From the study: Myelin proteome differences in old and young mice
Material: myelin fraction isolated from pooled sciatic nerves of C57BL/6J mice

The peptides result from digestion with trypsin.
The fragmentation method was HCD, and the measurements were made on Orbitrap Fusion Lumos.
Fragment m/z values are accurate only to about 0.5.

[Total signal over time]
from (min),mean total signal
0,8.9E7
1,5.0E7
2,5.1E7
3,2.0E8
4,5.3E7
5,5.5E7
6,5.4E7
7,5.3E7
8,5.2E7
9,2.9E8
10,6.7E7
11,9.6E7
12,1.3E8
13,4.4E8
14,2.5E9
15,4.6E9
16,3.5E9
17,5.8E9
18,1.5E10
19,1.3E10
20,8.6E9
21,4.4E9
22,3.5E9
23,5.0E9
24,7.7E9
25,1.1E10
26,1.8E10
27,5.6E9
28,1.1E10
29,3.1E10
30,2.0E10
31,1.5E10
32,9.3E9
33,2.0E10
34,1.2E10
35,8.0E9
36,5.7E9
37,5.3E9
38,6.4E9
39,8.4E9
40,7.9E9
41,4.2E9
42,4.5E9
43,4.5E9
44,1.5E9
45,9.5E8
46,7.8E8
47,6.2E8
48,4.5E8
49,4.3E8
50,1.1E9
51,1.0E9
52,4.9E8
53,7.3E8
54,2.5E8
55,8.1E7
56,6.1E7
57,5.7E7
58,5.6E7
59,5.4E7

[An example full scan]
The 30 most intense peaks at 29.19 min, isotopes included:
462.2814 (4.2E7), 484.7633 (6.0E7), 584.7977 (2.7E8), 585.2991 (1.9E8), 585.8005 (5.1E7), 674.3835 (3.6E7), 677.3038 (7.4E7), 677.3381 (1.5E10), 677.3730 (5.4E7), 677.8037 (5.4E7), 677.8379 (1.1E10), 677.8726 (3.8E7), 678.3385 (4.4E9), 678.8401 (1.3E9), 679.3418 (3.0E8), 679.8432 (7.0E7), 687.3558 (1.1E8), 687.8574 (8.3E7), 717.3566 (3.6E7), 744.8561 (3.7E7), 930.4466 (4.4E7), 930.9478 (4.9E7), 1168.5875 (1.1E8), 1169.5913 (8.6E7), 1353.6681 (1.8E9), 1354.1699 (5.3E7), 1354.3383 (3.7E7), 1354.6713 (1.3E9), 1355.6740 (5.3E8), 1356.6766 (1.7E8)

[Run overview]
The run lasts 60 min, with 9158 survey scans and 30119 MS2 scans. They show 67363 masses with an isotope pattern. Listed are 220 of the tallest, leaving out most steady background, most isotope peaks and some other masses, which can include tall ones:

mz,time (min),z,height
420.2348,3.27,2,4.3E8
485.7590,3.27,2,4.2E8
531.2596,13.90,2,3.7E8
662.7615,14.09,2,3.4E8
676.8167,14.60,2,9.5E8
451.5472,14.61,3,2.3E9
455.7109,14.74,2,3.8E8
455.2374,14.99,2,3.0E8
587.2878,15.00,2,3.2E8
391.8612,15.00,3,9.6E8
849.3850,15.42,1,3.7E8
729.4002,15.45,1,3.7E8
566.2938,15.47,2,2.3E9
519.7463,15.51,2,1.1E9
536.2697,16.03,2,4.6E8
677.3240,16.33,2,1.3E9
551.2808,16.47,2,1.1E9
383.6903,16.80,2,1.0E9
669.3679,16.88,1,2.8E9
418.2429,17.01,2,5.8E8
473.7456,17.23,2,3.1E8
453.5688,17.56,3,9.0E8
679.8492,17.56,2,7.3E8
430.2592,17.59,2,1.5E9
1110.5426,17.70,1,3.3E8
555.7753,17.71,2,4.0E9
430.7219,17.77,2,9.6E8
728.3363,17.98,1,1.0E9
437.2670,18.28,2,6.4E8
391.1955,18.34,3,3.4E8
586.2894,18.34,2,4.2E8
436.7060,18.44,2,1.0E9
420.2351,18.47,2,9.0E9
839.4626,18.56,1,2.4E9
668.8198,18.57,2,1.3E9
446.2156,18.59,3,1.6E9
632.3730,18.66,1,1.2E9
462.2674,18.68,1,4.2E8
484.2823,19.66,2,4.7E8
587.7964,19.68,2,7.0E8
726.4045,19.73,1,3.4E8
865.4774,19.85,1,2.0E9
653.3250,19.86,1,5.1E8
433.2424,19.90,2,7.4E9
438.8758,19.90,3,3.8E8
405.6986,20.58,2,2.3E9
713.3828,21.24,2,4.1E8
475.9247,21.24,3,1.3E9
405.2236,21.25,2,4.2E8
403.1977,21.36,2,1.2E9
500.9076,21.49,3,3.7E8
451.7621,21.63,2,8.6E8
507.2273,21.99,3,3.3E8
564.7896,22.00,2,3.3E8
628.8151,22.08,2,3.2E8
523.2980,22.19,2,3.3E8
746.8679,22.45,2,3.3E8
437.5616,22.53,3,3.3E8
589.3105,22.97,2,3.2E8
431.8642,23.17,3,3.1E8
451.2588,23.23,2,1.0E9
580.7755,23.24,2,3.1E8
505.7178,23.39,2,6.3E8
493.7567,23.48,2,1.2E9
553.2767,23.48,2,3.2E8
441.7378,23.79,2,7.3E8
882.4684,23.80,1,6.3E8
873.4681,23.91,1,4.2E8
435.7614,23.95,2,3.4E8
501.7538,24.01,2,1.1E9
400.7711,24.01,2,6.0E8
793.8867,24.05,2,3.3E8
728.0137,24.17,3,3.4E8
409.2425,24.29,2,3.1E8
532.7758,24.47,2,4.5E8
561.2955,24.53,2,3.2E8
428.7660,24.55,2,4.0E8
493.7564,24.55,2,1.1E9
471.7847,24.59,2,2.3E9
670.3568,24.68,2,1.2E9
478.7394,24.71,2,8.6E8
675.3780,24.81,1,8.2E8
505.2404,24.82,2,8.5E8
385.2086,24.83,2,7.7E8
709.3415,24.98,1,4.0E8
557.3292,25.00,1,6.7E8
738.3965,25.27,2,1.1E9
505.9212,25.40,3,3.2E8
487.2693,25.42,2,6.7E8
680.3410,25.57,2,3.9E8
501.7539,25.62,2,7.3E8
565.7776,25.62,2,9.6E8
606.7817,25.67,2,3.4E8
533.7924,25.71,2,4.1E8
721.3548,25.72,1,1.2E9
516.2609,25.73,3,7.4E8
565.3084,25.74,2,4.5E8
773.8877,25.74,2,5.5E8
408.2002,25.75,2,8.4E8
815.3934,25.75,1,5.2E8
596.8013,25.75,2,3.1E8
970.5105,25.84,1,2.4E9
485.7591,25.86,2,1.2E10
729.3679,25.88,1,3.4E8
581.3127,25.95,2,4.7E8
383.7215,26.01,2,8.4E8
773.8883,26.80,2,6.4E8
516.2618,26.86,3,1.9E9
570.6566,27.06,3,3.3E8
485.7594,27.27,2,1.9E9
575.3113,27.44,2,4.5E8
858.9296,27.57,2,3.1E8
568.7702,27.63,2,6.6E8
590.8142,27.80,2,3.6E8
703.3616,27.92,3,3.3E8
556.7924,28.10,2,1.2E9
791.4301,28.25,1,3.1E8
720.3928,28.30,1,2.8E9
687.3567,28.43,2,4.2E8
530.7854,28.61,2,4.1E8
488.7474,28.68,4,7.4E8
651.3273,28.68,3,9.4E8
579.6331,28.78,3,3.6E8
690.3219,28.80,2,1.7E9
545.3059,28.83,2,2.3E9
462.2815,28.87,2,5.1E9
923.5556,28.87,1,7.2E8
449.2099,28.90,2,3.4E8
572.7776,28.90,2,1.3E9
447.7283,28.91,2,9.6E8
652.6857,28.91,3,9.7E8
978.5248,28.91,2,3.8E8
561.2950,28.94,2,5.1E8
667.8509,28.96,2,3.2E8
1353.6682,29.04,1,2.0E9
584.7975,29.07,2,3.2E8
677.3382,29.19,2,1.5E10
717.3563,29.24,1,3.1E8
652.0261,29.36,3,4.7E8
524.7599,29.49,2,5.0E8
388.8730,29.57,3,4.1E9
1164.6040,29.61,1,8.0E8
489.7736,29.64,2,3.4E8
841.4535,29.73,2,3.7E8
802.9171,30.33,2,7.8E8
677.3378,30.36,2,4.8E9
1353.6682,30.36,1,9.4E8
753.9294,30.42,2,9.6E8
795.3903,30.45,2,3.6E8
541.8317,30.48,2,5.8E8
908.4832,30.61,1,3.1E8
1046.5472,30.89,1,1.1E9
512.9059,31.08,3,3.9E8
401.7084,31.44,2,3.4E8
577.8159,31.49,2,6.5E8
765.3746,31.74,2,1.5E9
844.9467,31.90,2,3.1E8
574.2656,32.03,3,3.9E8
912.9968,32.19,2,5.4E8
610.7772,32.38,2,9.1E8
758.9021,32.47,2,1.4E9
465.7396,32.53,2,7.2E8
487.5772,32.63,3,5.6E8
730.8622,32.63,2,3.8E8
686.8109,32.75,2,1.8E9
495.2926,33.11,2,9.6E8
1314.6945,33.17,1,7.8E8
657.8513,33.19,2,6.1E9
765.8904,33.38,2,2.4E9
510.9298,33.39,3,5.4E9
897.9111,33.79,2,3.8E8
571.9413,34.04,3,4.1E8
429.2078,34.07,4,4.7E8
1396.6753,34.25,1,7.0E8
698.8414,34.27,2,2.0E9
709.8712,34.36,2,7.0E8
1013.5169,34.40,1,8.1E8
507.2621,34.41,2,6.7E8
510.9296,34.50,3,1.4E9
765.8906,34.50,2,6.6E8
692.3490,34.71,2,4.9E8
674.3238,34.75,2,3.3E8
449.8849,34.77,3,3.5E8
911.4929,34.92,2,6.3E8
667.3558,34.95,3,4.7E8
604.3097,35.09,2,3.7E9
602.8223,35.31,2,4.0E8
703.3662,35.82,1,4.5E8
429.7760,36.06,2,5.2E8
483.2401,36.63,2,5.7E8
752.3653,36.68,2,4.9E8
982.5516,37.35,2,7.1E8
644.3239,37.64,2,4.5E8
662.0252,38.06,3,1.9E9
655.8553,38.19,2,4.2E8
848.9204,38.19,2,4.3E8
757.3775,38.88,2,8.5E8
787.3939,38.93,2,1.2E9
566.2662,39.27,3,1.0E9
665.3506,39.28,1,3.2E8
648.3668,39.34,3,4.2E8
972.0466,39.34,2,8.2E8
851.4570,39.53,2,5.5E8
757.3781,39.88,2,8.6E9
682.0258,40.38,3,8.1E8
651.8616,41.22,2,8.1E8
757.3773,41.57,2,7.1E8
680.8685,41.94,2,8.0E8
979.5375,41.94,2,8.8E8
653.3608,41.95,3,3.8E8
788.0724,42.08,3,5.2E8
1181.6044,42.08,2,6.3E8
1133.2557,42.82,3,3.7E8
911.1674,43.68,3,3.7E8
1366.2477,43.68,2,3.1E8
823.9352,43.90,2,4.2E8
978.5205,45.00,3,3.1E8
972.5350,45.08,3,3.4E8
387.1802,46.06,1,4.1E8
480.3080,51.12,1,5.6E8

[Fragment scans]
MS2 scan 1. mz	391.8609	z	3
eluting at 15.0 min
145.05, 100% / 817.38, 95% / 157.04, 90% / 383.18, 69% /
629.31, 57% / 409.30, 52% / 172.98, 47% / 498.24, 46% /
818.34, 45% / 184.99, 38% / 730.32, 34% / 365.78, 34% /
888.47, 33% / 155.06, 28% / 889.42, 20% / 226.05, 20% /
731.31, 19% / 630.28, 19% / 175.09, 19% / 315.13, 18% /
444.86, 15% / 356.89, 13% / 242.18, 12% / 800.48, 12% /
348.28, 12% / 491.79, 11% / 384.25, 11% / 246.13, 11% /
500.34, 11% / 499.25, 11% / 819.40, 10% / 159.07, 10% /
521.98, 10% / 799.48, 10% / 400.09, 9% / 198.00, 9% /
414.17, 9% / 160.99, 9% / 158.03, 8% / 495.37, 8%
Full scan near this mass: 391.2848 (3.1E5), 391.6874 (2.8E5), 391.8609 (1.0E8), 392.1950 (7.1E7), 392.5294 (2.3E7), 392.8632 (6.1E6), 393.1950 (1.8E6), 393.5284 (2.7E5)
Hits: {"LATASTMDHAR": "99%"}
Protein: Isoform 4 of Myelin basic protein (Mbp, P04370-4) (or a close relative)
Peak annotations:
- y1, 175.09
- y2, 246.13
- y3, 383.18
- y4, 498.24
- y5, 629.31
- y5++, 315.13
- y6, 730.32
- y6++, 365.78
- y7, 817.38
- y7++, 409.30
- y8, 888.47
- y8++, 444.86
- y9++, 495.37
- b2, 184.99
- b10++, 500.34
- y6-H2O++, 356.89
- a2 or y1-H2O, 157.04
- y3 isotope, 384.25
- y4 isotope, 499.25
- y5 isotope, 630.28
- y6 isotope, 731.31
- y7 isotope, 818.34
- y8 isotope, 889.42

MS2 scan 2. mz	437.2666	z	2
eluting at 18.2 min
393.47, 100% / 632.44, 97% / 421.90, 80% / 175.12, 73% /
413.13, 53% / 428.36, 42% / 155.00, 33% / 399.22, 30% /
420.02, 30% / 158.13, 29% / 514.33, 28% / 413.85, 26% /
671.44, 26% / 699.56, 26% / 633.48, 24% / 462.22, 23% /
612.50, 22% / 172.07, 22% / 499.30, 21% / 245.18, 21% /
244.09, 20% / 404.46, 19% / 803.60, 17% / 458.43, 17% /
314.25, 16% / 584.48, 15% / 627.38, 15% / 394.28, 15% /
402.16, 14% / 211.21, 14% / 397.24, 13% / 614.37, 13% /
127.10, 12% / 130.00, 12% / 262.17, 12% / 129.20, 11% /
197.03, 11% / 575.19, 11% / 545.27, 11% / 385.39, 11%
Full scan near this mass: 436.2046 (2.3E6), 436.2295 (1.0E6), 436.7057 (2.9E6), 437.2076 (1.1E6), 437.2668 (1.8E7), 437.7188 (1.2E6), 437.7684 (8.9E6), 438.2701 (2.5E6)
Hits: {"GIATRLSR": "60%", "TQRLLSR": "35%"}
More than one peptide fits the precursor and some of the fragments.
Protein: Connector enhancer of kinase suppressor of Ras 1 (Cnksr1, A2A9K7), if the peptide is right
Peak annotations (first sequence):
- y1, 175.12
- y2, 262.17
- y5, 632.44
- b5, 499.30
- b6, 612.50
- b7, 699.56
- y1-NH3, 158.13
- y2-NH3, 245.18
- y4-NH3, 514.33
- y5-H2O, 614.37
- a6, 584.48
- a7, 671.44
- p-H2O++, 428.36
- y5 isotope, 633.48

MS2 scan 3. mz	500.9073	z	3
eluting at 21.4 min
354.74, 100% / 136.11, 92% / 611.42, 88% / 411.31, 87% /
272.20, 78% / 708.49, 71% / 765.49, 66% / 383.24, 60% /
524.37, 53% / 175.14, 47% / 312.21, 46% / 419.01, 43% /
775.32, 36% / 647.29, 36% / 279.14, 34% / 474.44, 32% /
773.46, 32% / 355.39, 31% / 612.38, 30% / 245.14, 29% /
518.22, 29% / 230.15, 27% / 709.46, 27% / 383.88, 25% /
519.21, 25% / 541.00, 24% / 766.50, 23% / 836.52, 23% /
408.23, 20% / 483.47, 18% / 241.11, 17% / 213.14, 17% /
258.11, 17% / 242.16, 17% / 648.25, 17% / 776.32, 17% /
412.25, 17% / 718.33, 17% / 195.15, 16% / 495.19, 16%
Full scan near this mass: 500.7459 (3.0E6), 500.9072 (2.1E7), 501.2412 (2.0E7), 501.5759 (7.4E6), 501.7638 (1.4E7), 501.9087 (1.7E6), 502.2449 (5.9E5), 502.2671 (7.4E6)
Hits: {"QEYDEAGPSIVHR": "99%"}
Protein: Actin, alpha cardiac muscle 1 (Actc1, P68033) (or a close relative)
Peak annotations:
- y1, 175.14
- y2, 312.21
- y3, 411.31
- y4, 524.37
- y5, 611.42
- y6, 708.49
- y6++, 354.74
- y7, 765.49
- y7++, 383.24
- y8, 836.52
- y8++, 419.01
- y9++, 483.47
- y10++, 541.00
- b2, 258.11
- b2-NH3, 241.11
- b4-H2O, 518.22
- b5-H2O, 647.29
- b6-H2O, 718.33
- a2, 230.15
- p-H2O+++, 495.19
- Y immonium, 136.11
- y3 isotope, 412.25
- y5 isotope, 612.38
- y6 isotope, 709.46
- y7 isotope, 766.50

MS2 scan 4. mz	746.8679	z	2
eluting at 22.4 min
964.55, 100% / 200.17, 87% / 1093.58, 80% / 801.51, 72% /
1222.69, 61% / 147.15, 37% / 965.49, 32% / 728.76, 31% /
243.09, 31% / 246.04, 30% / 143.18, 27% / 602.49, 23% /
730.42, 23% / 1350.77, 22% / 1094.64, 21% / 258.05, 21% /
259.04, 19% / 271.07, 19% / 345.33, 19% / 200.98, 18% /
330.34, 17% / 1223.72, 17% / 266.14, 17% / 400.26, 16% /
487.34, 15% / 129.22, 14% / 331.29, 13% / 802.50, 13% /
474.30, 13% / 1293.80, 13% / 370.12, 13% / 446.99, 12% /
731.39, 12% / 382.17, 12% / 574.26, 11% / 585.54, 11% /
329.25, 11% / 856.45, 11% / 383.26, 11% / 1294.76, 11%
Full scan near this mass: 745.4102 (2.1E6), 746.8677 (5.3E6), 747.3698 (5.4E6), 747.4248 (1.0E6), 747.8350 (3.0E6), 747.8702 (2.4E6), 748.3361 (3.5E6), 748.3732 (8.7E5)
Hits: {"AAGAEEYAQQEVVK": "99%"}
Protein: 2',3'-cyclic-nucleotide 3'-phosphodiesterase (Cnp, P16330)
Peak annotations:
- y1, 147.15
- y3, 345.33
- y4, 474.30
- y5, 602.49
- y6, 730.42
- y7, 801.51
- y8, 964.55
- y9, 1093.58
- y10, 1222.69
- y11, 1293.80
- y12, 1350.77
- b2, 143.18
- b3, 200.17
- b4, 271.07
- b5, 400.26
- y1-H2O, 129.22
- b5-H2O, 382.17
- y6 isotope, 731.39
- y7 isotope, 802.50
- y8 isotope, 965.49
- y9 isotope, 1094.64
- y10 isotope, 1223.72
- y11 isotope, 1294.76

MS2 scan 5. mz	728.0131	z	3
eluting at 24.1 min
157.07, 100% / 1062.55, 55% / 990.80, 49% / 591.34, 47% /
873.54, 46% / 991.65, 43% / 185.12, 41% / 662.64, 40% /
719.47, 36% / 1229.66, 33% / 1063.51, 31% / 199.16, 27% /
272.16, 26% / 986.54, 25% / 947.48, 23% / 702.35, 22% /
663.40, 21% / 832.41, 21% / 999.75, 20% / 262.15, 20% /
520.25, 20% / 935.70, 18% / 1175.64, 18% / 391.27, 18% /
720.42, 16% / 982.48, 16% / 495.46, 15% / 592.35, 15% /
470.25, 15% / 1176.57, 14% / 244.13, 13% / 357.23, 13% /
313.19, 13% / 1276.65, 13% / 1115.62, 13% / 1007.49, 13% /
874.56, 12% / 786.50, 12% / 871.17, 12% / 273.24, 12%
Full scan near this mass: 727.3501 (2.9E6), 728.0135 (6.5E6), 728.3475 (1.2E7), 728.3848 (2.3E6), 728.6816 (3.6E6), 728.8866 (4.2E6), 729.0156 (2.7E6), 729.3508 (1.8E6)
Hits: {"ALQEAHQQTLDDLQAEEDK": "99%"}
Protein: Myosin-4 (Myh4, Q5SX39) (or a close relative)
Peak annotations:
- y2, 262.15
- y3, 391.27
- y4, 520.25
- y5, 591.34
- y6, 719.47
- y7, 832.41
- y8, 947.48
- y9, 1062.55
- y10, 1175.64
- y11, 1276.65
- y15++, 871.17
- y16++, 935.70
- y17++, 999.75
- b2, 185.12
- b3, 313.19
- b9, 1007.49
- y2-H2O, 244.13
- y6-NH3, 702.35
- a2 or b3++, 157.07
- b9-H2O++ or b5-H2O, 495.46
- y5 isotope, 592.35
- y6 isotope, 720.42
- y9 isotope, 1063.51
- y10 isotope, 1176.57

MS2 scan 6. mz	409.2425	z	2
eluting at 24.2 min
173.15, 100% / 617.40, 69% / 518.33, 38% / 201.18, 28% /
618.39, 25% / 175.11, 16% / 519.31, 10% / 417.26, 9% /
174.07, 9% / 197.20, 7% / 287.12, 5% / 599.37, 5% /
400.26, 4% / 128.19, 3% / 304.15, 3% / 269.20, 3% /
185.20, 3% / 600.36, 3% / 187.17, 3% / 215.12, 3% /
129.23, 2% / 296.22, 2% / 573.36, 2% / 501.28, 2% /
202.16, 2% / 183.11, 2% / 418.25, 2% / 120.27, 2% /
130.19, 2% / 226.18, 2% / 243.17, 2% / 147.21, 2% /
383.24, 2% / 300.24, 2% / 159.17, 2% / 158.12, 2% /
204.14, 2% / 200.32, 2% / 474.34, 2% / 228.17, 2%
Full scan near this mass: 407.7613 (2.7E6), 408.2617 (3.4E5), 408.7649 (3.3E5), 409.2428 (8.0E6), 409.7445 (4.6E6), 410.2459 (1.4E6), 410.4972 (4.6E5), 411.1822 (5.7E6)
Hits: {"SIVTLER": "99%"}
Protein: Myelin P2 protein (Pmp2, P24526)
Peak annotations:
- y1, 175.11
- y2, 304.15
- y3, 417.26
- y4, 518.33
- y5, 617.40
- b2, 201.18
- b3, 300.24
- y2-NH3, 287.12
- y4-NH3, 501.28
- y5-H2O, 599.37
- b2-H2O, 183.11
- b4-H2O, 383.24
- a2, 173.15
- y3 isotope, 418.25
- y4 isotope, 519.31
- y5 isotope, 618.39

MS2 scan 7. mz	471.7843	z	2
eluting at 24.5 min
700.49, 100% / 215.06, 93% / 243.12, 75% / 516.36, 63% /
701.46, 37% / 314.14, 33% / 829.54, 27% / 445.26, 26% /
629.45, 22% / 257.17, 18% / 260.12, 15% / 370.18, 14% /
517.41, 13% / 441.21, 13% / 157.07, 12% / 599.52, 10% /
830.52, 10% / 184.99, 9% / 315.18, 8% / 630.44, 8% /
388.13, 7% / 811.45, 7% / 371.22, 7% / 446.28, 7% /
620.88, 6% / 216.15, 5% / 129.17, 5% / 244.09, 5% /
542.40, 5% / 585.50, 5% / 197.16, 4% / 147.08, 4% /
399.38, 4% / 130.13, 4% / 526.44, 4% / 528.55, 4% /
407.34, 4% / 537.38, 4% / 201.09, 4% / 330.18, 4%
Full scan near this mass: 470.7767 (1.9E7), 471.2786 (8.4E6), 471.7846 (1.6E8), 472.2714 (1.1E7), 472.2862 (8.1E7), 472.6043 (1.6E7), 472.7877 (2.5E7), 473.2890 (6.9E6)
Hits: {"LEAIAGQLK": "99%"}
Protein: Periaxin (Prx, O55103)
Peak annotations:
- y1, 147.08
- y2, 260.12
- y3, 388.13
- y4, 445.26
- y5, 516.36
- y6, 629.45
- y7, 700.49
- y8, 829.54
- b2, 243.12
- b3, 314.14
- y1-H2O, 129.17
- y3-H2O, 370.18
- y8-H2O, 811.45
- b6-H2O, 537.38
- a2, 215.06
- y4 isotope, 446.28
- y5 isotope, 517.41
- y6 isotope, 630.44
- y7 isotope, 701.46
- y8 isotope, 830.52

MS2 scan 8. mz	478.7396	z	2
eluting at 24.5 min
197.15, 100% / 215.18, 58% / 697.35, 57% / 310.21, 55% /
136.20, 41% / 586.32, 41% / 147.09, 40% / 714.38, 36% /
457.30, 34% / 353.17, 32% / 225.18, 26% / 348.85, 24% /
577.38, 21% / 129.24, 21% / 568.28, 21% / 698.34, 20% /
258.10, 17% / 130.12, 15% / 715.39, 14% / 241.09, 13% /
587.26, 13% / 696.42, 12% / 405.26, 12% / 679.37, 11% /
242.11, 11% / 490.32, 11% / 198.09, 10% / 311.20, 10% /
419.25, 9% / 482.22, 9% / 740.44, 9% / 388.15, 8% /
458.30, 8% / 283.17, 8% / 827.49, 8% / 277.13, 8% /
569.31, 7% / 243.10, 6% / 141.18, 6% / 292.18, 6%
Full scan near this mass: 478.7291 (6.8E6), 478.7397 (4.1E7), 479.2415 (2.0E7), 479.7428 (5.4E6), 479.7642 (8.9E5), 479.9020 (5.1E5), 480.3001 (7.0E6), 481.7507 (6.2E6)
Hits: {"ELQEFYK": "99%"}
Protein: CD9 antigen (Cd9, P40240)
Peak annotations:
- y1, 147.09
- y2, 310.21
- y3, 457.30
- y4, 586.32
- y5, 714.38
- y6, 827.49
- y2-H2O, 292.18
- y4-H2O, 568.28
- y5-H2O, 696.42
- y5-NH3, 697.35
- y5-H2O++, 348.85
- y6-H2O++, 405.26
- b2-H2O, 225.18
- b3-H2O, 353.17
- b4-H2O, 482.22
- a2, 215.18
- Y immonium, 136.20
- y3 isotope, 458.30
- y4 isotope, 587.26
- y5-NH3 isotope, 698.34
- y5 isotope, 715.39

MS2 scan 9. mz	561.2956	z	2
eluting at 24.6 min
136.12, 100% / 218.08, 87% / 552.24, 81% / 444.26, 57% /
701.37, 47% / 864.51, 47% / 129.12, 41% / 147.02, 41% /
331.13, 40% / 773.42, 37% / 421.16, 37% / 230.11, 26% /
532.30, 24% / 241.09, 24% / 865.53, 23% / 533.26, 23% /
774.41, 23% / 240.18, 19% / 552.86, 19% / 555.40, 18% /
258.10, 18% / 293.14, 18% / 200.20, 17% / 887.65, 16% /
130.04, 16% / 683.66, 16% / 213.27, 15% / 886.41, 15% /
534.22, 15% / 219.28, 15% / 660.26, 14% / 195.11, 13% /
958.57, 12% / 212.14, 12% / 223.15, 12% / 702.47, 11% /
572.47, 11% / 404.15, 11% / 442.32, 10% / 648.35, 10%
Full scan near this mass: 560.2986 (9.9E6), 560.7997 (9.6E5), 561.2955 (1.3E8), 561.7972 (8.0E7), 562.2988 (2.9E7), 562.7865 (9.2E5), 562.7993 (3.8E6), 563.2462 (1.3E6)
Hits: {"QEYEQLIAK": "99%"}
Protein: Keratin, type I cytoskeletal 9 (KRT9, P35527, Homo sapiens) (or a close relative), a common contaminant
Peak annotations:
- y1, 147.02
- y2, 218.08
- y3, 331.13
- y4, 444.26
- y4++, 223.15
- y5, 572.47
- y6, 701.37
- y7, 864.51
- b2, 258.10
- b3, 421.16
- y1-H2O, 129.12
- b2-H2O, 240.18
- b2-NH3, 241.09
- b3-NH3, 404.15
- b5-H2O, 660.26
- b7-H2O, 886.41
- a2, 230.11
- p-H2O++, 552.24
- Y immonium, 136.12
- y6 isotope, 702.47
- y7 isotope, 865.53

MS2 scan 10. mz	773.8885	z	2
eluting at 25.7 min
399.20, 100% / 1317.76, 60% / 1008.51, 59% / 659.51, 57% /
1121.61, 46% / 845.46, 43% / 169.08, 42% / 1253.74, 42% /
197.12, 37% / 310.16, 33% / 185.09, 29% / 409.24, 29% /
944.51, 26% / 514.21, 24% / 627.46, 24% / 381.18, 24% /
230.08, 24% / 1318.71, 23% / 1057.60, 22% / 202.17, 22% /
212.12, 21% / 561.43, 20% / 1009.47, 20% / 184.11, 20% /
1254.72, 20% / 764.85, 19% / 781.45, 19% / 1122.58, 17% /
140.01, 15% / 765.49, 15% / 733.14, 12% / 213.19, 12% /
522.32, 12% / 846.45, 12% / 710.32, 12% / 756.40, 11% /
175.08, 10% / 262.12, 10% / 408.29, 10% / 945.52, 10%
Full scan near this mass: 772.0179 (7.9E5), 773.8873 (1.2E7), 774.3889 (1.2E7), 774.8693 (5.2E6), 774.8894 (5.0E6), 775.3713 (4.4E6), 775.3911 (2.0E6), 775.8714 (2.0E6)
Hits: {"QTPVLYAM[+15.9949]LDHSR": "99%"}
Protein: Myelin protein P0 (Mpz, A0A5F8MPM4)
Peak annotations:
- y1, 175.08
- y2, 262.12
- y3, 399.20
- y4, 514.21
- y5, 627.46
- y7, 845.46
- y8, 1008.51
- y9, 1121.61
- y9++, 561.43
- y11, 1317.76
- y11++, 659.51
- y12++, 710.32
- b2, 230.08
- y3-H2O, 381.18
- b2-H2O, 212.12
- b3-NH3, 310.16
- b4-H2O, 408.29
- b4-NH3, 409.24
- b5-NH3, 522.32
- a2, 202.17
- b7-NH3 or y6-H2O, 756.40
- p-H2O++, 764.85
- y7 isotope, 846.45
- y8 isotope, 1009.47
- y9 isotope, 1122.58
- y11 isotope, 1318.71

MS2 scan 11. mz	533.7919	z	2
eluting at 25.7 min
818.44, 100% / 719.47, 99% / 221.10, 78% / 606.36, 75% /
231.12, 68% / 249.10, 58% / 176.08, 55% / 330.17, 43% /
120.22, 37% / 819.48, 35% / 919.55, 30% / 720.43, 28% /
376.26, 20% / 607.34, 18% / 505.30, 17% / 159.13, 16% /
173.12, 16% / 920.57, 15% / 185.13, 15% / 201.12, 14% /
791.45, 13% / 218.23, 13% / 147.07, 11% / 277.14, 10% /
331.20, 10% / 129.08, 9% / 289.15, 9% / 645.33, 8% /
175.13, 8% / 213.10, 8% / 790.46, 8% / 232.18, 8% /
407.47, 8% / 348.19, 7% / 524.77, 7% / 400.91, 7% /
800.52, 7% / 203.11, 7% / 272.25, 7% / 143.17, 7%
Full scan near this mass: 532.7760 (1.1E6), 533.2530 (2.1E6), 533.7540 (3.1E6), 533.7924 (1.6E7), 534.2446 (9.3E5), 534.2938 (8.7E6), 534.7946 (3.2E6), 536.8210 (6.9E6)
Hits: {"FTVLTESAAK": "99%"}
Protein: Neurofilament light polypeptide (Nefl, P08551)
Peak annotations:
- y1, 147.07
- y2, 218.23
- y3, 289.15
- y4, 376.26
- y5, 505.30
- y6, 606.36
- y7, 719.47
- y8, 818.44
- y9, 919.55
- b2, 249.10
- b3, 348.19
- y1-H2O, 129.08
- y2-NH3, 201.12
- y3-NH3, 272.25
- y8-H2O, 800.52
- y8-H2O++, 400.91
- b2-H2O, 231.12
- b3-H2O, 330.17
- a2, 221.10
- p-H2O++, 524.77
- y6 isotope, 607.34
- y7 isotope, 720.43
- y8 isotope, 819.48

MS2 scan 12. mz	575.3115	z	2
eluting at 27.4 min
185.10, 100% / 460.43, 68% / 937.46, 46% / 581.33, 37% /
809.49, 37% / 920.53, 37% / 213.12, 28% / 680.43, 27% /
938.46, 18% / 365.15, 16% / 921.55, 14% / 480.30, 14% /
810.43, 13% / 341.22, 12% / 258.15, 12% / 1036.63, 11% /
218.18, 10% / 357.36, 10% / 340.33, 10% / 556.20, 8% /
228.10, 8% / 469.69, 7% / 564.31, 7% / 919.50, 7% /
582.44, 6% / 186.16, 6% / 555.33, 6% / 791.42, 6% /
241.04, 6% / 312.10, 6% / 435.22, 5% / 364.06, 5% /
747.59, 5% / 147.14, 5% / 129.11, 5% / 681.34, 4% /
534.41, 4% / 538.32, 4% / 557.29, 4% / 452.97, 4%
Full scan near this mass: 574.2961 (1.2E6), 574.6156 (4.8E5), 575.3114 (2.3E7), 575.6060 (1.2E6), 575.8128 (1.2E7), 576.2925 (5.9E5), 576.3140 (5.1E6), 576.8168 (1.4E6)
Hits: {"LVQEVTDFAK": "99%"}
Protein: Albumin (Alb, P07724)
Peak annotations:
- y1, 147.14
- y2, 218.18
- y3, 365.15
- y4, 480.30
- y5, 581.33
- y6, 680.43
- y7, 809.49
- y8, 937.46
- y9, 1036.63
- b2, 213.12
- b3, 341.22
- y1-H2O, 129.11
- y5-NH3, 564.31
- y7-H2O, 791.42
- y8-H2O, 919.50
- y8-H2O++, 460.43
- a2, 185.10
- y5 isotope, 582.44
- y6 isotope, 681.34
- y7 isotope, 810.43
- y8 isotope, 938.46

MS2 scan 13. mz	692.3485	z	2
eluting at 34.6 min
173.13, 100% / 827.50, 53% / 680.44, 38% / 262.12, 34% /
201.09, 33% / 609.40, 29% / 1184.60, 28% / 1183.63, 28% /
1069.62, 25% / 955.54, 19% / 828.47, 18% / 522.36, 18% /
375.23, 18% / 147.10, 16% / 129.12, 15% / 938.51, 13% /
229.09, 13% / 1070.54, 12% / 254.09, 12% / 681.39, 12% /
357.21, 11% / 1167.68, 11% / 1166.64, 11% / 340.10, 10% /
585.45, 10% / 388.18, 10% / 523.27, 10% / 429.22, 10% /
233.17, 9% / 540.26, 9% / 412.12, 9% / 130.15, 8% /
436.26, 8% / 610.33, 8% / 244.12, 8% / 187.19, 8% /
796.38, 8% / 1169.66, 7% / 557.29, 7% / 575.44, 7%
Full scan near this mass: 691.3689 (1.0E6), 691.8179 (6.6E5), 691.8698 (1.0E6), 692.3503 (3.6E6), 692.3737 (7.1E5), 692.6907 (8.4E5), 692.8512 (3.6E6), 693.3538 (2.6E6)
Hits: {"SLNNQFASFIDK": "99%"}
Protein: Keratin, type II cytoskeletal 1 (KRT1, P04264, Homo sapiens) (or a close relative), a common contaminant
Peak annotations:
- y1, 147.10
- y2, 262.12
- y3, 375.23
- y4, 522.36
- y5, 609.40
- y6, 680.44
- y7, 827.50
- y8, 955.54
- y9, 1069.62
- y10, 1183.63
- b2, 201.09
- b4, 429.22
- b5, 557.29
- y1-H2O, 129.12
- y2-H2O, 244.12
- y3-H2O, 357.21
- y8-NH3, 938.51
- y10-NH3, 1166.64
- b4-NH3, 412.12
- b5-NH3, 540.26
- a2, 173.13
- y5 isotope, 610.33
- y6 isotope, 681.39
- y7 isotope, 828.47
- y9 isotope, 1070.54

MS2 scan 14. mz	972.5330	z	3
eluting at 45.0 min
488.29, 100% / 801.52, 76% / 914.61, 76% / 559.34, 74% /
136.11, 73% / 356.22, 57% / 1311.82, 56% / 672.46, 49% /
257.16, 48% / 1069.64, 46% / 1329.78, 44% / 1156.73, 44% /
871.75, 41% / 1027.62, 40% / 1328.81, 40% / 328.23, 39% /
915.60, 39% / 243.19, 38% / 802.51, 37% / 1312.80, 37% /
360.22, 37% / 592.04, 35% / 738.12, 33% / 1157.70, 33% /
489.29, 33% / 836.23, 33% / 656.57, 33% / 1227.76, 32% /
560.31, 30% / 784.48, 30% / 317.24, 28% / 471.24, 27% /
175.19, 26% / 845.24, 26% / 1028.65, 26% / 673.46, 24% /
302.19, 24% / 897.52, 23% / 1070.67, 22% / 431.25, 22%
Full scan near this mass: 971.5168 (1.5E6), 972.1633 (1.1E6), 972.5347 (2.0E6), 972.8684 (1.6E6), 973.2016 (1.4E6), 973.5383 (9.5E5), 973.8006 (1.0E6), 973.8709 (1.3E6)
Hits: {"VGAGAPVYLAAVLEYLTAEILELAGNAAR": "99%"}
Protein: Histone H2A type 1-B (H2ac4, C0HKE1) (or a close relative)
Peak annotations:
- y1, 175.19
- y3, 317.24
- y4, 431.25
- y5, 488.29
- y6, 559.34
- y7, 672.46
- y8, 801.52
- y9, 914.61
- y10, 1027.62
- y11, 1156.73
- y12, 1227.76
- y13, 1328.81
- b5, 356.22
- b12, 1069.64
- b14, 1311.82
- b14++, 656.57
- b15++, 738.12
- b17++, 845.24
- y5-NH3, 471.24
- y8-NH3, 784.48
- y9-NH3, 897.52
- b17-H2O++, 836.23
- b18-H2O++, 871.75
- Y immonium, 136.11
- y5 isotope, 489.29
- y6 isotope, 560.31
- y7 isotope, 673.46
- y8 isotope, 802.51
- y9 isotope, 915.60
- y10 isotope, 1028.65
- b12 isotope, 1070.67
- y11 isotope, 1157.70
- b14 isotope, 1312.80

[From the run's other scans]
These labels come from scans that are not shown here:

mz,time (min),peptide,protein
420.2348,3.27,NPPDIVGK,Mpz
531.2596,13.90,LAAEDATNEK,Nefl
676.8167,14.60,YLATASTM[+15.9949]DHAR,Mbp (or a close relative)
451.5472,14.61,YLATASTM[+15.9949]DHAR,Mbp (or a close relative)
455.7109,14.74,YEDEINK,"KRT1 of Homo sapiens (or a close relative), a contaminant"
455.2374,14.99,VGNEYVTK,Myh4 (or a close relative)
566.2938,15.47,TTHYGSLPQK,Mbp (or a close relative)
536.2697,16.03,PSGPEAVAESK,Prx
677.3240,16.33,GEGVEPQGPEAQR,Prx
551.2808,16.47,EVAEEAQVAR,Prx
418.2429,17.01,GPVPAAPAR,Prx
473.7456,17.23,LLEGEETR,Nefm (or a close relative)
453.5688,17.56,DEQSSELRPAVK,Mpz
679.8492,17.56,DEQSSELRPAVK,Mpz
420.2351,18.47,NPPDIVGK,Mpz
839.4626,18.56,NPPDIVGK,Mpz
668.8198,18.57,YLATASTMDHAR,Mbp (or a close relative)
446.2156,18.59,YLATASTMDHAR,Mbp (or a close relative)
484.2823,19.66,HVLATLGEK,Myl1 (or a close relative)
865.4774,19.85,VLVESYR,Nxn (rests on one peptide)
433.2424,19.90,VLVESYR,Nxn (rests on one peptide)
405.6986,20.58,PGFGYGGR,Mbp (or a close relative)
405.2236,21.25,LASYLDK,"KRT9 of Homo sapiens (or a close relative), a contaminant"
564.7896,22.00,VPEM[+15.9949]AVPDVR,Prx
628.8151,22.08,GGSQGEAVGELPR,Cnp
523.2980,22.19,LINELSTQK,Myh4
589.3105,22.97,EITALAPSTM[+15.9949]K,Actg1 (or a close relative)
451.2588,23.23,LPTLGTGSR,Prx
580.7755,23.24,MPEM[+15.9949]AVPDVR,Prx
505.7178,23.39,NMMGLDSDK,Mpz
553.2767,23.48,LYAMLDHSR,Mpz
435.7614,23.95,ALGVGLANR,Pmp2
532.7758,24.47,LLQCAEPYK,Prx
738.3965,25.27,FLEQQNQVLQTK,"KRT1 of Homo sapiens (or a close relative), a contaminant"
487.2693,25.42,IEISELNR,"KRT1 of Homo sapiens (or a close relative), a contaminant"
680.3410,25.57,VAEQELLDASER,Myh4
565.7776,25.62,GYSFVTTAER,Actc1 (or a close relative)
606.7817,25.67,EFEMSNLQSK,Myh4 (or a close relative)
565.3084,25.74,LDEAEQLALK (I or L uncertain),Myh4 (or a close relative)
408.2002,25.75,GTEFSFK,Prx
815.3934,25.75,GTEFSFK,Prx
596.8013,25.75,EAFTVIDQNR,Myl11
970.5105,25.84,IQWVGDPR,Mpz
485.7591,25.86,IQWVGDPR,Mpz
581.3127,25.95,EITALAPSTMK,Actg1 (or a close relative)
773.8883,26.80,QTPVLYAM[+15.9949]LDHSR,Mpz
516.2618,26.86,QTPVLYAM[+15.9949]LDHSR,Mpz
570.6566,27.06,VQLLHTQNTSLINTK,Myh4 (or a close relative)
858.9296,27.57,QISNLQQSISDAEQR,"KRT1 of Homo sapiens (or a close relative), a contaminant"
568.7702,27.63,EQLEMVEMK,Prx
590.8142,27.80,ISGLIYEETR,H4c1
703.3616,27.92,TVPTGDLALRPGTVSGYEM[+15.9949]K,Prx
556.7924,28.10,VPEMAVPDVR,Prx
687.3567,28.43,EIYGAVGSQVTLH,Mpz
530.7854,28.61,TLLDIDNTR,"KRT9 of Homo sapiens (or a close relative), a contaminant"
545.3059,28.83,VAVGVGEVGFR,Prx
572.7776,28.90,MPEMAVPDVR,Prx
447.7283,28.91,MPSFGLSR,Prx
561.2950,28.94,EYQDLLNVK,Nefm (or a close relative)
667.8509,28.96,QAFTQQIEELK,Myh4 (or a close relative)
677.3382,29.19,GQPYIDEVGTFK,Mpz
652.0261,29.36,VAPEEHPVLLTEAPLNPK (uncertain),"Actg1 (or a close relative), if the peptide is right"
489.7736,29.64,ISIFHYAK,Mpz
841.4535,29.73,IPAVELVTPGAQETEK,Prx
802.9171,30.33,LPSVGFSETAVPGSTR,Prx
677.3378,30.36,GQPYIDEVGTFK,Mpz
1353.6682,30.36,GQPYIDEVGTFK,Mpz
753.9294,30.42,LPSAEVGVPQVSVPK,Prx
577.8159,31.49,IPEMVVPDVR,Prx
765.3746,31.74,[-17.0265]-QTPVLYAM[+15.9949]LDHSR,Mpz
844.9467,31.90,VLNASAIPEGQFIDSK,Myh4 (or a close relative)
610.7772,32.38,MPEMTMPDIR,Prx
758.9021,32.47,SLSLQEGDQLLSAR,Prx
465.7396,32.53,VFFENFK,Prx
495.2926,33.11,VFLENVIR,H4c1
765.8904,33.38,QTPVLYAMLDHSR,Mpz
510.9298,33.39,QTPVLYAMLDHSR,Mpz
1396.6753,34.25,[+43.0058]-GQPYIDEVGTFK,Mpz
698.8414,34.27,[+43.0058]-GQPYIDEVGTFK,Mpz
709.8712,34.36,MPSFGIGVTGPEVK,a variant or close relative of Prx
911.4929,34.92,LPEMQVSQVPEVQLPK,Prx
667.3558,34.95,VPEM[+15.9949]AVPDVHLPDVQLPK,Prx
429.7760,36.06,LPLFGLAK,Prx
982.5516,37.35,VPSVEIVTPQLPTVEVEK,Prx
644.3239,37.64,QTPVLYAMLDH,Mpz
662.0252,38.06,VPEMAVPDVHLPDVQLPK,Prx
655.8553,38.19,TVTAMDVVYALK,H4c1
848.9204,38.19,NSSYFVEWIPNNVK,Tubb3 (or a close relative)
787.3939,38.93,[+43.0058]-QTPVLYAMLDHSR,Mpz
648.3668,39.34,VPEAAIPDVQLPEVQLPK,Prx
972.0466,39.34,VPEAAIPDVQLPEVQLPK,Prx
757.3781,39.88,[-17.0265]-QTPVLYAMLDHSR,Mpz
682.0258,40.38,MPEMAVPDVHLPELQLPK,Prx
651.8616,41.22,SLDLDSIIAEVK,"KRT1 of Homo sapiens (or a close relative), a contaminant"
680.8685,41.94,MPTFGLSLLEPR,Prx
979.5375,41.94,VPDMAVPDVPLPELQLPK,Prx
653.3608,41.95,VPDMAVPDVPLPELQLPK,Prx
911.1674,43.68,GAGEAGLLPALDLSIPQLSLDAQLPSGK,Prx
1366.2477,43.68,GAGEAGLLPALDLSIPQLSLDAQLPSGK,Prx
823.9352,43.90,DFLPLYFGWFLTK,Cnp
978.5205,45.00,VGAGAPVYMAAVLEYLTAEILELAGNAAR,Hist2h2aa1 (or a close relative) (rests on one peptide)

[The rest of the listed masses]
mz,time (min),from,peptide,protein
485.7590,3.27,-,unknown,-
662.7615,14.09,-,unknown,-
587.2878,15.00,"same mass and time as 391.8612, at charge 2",LATASTMDHAR,Mbp (or a close relative)
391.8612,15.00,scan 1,LATASTMDHAR,Mbp (or a close relative)
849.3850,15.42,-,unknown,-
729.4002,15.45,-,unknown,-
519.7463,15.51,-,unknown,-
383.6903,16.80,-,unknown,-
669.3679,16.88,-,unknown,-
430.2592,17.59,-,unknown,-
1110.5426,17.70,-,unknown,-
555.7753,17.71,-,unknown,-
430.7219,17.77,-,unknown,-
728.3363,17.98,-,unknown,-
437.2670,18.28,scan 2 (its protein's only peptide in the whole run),GIATRLSR (uncertain),"Cnksr1, if the peptide is right (rests on one peptide)"
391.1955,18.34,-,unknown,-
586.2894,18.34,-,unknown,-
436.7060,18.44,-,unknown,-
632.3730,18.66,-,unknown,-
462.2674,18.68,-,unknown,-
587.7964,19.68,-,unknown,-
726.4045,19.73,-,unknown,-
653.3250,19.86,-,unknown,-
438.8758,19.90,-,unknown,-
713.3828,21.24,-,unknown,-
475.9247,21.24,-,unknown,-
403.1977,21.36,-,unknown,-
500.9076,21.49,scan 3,QEYDEAGPSIVHR,Actc1 (or a close relative)
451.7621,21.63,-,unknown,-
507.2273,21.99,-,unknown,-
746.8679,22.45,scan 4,AAGAEEYAQQEVVK,Cnp
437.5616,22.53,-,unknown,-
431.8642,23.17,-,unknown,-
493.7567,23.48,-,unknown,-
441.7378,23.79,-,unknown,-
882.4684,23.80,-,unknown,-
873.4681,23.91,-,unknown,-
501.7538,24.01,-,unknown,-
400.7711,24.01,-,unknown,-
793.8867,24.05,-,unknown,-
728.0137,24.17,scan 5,ALQEAHQQTLDDLQAEEDK,Myh4 (or a close relative)
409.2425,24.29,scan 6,SIVTLER,Pmp2
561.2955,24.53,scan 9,QEYEQLIAK,"KRT9 of Homo sapiens (or a close relative), a contaminant"
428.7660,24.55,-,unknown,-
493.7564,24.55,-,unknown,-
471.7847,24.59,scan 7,LEAIAGQLK,Prx
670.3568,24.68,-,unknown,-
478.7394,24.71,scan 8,ELQEFYK,Cd9
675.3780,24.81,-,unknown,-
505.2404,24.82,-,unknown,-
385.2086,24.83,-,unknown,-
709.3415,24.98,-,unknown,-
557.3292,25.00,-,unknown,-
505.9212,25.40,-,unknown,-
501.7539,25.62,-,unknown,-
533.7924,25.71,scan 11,FTVLTESAAK,Nefl
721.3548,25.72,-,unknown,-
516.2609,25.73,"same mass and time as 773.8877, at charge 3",QTPVLYAM[+15.9949]LDHSR,Mpz
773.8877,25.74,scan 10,QTPVLYAM[+15.9949]LDHSR,Mpz
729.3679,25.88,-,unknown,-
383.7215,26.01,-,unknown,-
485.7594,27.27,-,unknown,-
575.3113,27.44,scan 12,LVQEVTDFAK,Alb
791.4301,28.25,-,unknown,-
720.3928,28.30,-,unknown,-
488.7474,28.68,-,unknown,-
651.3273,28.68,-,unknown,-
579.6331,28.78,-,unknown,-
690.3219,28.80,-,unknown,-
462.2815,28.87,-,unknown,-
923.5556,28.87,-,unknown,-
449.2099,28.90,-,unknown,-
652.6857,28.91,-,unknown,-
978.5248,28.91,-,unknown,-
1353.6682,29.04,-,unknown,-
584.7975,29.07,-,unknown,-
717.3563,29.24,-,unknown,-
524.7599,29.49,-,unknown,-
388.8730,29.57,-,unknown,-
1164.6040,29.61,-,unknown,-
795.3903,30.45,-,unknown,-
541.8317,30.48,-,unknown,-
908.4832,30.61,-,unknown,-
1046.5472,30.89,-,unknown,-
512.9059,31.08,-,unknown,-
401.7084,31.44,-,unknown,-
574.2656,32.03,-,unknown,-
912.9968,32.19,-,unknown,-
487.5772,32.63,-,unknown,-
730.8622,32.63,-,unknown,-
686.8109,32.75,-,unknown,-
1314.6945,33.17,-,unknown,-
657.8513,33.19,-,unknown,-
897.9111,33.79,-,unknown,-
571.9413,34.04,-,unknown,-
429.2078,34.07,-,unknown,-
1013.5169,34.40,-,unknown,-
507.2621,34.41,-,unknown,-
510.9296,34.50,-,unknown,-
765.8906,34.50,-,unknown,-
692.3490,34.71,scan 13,SLNNQFASFIDK,"KRT1 of Homo sapiens (or a close relative), a contaminant"
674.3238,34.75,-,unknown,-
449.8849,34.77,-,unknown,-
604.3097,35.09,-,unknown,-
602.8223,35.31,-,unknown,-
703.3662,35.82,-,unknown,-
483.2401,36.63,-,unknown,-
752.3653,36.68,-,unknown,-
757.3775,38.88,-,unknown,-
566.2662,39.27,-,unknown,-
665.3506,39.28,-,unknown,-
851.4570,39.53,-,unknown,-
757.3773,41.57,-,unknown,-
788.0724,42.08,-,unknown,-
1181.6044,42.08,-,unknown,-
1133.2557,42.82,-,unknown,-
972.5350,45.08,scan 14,VGAGAPVYLAAVLEYLTAEILELAGNAAR,H2ac4 (or a close relative)
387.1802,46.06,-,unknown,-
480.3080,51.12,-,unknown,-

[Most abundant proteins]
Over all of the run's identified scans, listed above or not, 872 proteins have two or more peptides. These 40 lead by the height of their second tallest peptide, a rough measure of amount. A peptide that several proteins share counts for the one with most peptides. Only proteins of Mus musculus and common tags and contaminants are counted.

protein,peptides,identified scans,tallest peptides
"Myelin protein P0 (Mpz, A0A5F8MPM4)",52,453,1.5E10 1.2E10 9.0E9
"Isoform 4 of Myelin basic protein (Mbp, P04370-4)",31,147,4.1E9 3.3E9 2.6E9
"Periaxin (Prx, O55103)",134,418,2.3E9 2.3E9 1.9E9
"Keratin, type II cytoskeletal 1 (KRT1, P04264, Homo sapiens), a common contaminant",44,89,1.1E9 8.1E8 6.7E8
"Actin, cytoplasmic 2 (Actg1, P63260)",28,71,7.0E8 5.9E8 4.7E8
"Keratin, type I cytoskeletal 9 (KRT9, P35527, Homo sapiens), a common contaminant",32,72,5.2E8 4.2E8 4.1E8
"Histone H4 (H4c1, P62806)",9,12,9.6E8 4.2E8 3.6E8
"Myosin-4 (Myh4, Q5SX39)",129,255,4.5E8 3.9E8 3.6E8
"Neurofilament light polypeptide (Nefl, P08551)",37,58,4.1E8 3.7E8 2.3E8
"Actin, alpha cardiac muscle 1 (Actc1, P68033) (or a close relative)",14,27,9.6E8 3.7E8 1.6E8
"Histone H2A type 1-B (H2ac4, C0HKE1) (or a close relative)",9,13,4.6E8 3.6E8 3.4E8
"Tubulin beta-3 chain (Tubb3, Q9ERD7)",28,49,4.3E8 3.4E8 2.3E8
"2',3'-cyclic-nucleotide 3'-phosphodiesterase (Cnp, P16330)",34,54,4.2E8 3.3E8 3.2E8
"Albumin (Alb, P07724)",27,41,4.5E8 3.3E8 2.7E8
"Neurofilament medium polypeptide (Nefm, P08553)",46,74,5.1E8 3.1E8 2.0E8
"Myelin P2 protein (Pmp2, P24526)",12,19,3.4E8 3.1E8 3.0E8
"Tubulin alpha-1A chain (Tuba1a, P68369) (or a close relative)",24,64,3.1E8 2.8E8 2.4E8
"Sodium/potassium-transporting ATPase subunit alpha-1 (Atp1a1, Q8VDN2)",43,59,2.3E8 2.3E8 2.0E8
"Myosin regulatory light chain 11 (Myl11, P97457)",12,26,3.1E8 2.2E8 9.9E7
"Myosin light chain 1/3, skeletal muscle isoform (Myl1, P05977)",13,25,4.7E8 2.2E8 2.0E8
"Keratin, type I cytoskeletal 10 (KRT10, P13645, Homo sapiens), a common contaminant",28,45,2.3E8 1.9E8 1.7E8
"Band 4.1-like protein 2 (Epb41l2, O70318)",55,81,2.1E8 1.8E8 1.5E8
"ATP synthase F(1) complex catalytic subunit beta, mitochondrial (Atp5f1b, P56480)",23,41,1.9E8 1.8E8 1.4E8
"Tropomyosin alpha-1 chain (Tpm1, P58771)",16,21,1.9E8 1.7E8 1.1E8
"ADP/ATP translocase 2 (Slc25a5, P51881)",15,19,1.8E8 1.7E8 1.1E8
"Beta-globin (Hbb-bs, A8DUK4)",11,17,2.0E8 1.7E8 8.8E7
"N(G),N(G)-dimethylarginine dimethylaminohydrolase 1 (Ddah1, Q9CWS0)",15,21,2.0E8 1.6E8 1.1E8
"Tubulin beta-2A chain (Tubb2a, Q7TMM9)",12,24,1.6E8 1.5E8 8.7E7
"Vimentin (Vim, P20152)",27,42,1.5E8 1.4E8 1.4E8
"Histone H2B type 1-C/E/G (H2bc4, Q6ZWY9) (or a close relative)",6,12,2.9E8 1.3E8 1.0E8
"Sarcoplasmic/endoplasmic reticulum calcium ATPase 1 (Atp2a1, Q8R429)",30,36,1.6E8 1.2E8 1.1E8
"ATP synthase F(1) complex subunit alpha, mitochondrial (Atp5f1a, Q03265)",21,31,1.4E8 1.2E8 8.6E7
"Fructose-bisphosphate aldolase A (Aldoa, P05064)",19,27,1.6E8 1.2E8 1.2E8
"Collagen alpha-1(I) chain (Col1a1, P11087)",19,27,1.3E8 1.2E8 1.1E8
"Myelin proteolipid protein (Plp1, P60202)",5,9,3.7E8 1.2E8 8.6E7
"14-3-3 protein epsilon (Ywhae, P62259)",13,18,1.2E8 1.1E8 3.4E7
"Calmodulin-1 (Calm1, P0DP26)",8,12,1.2E8 1.1E8 9.3E7
"Sodium/potassium-transporting ATPase subunit beta-1 (Atp1b1, P14094)",7,10,1.3E8 1.1E8 8.5E7
"Collagen alpha-2(I) chain (Col1a2, Q01149)",18,21,1.5E8 1.0E8 8.7E7
"Synaptic vesicle membrane protein VAT-1 homolog-like (Vat1l, Q80TB8)",15,20,1.4E8 1.0E8 7.1E7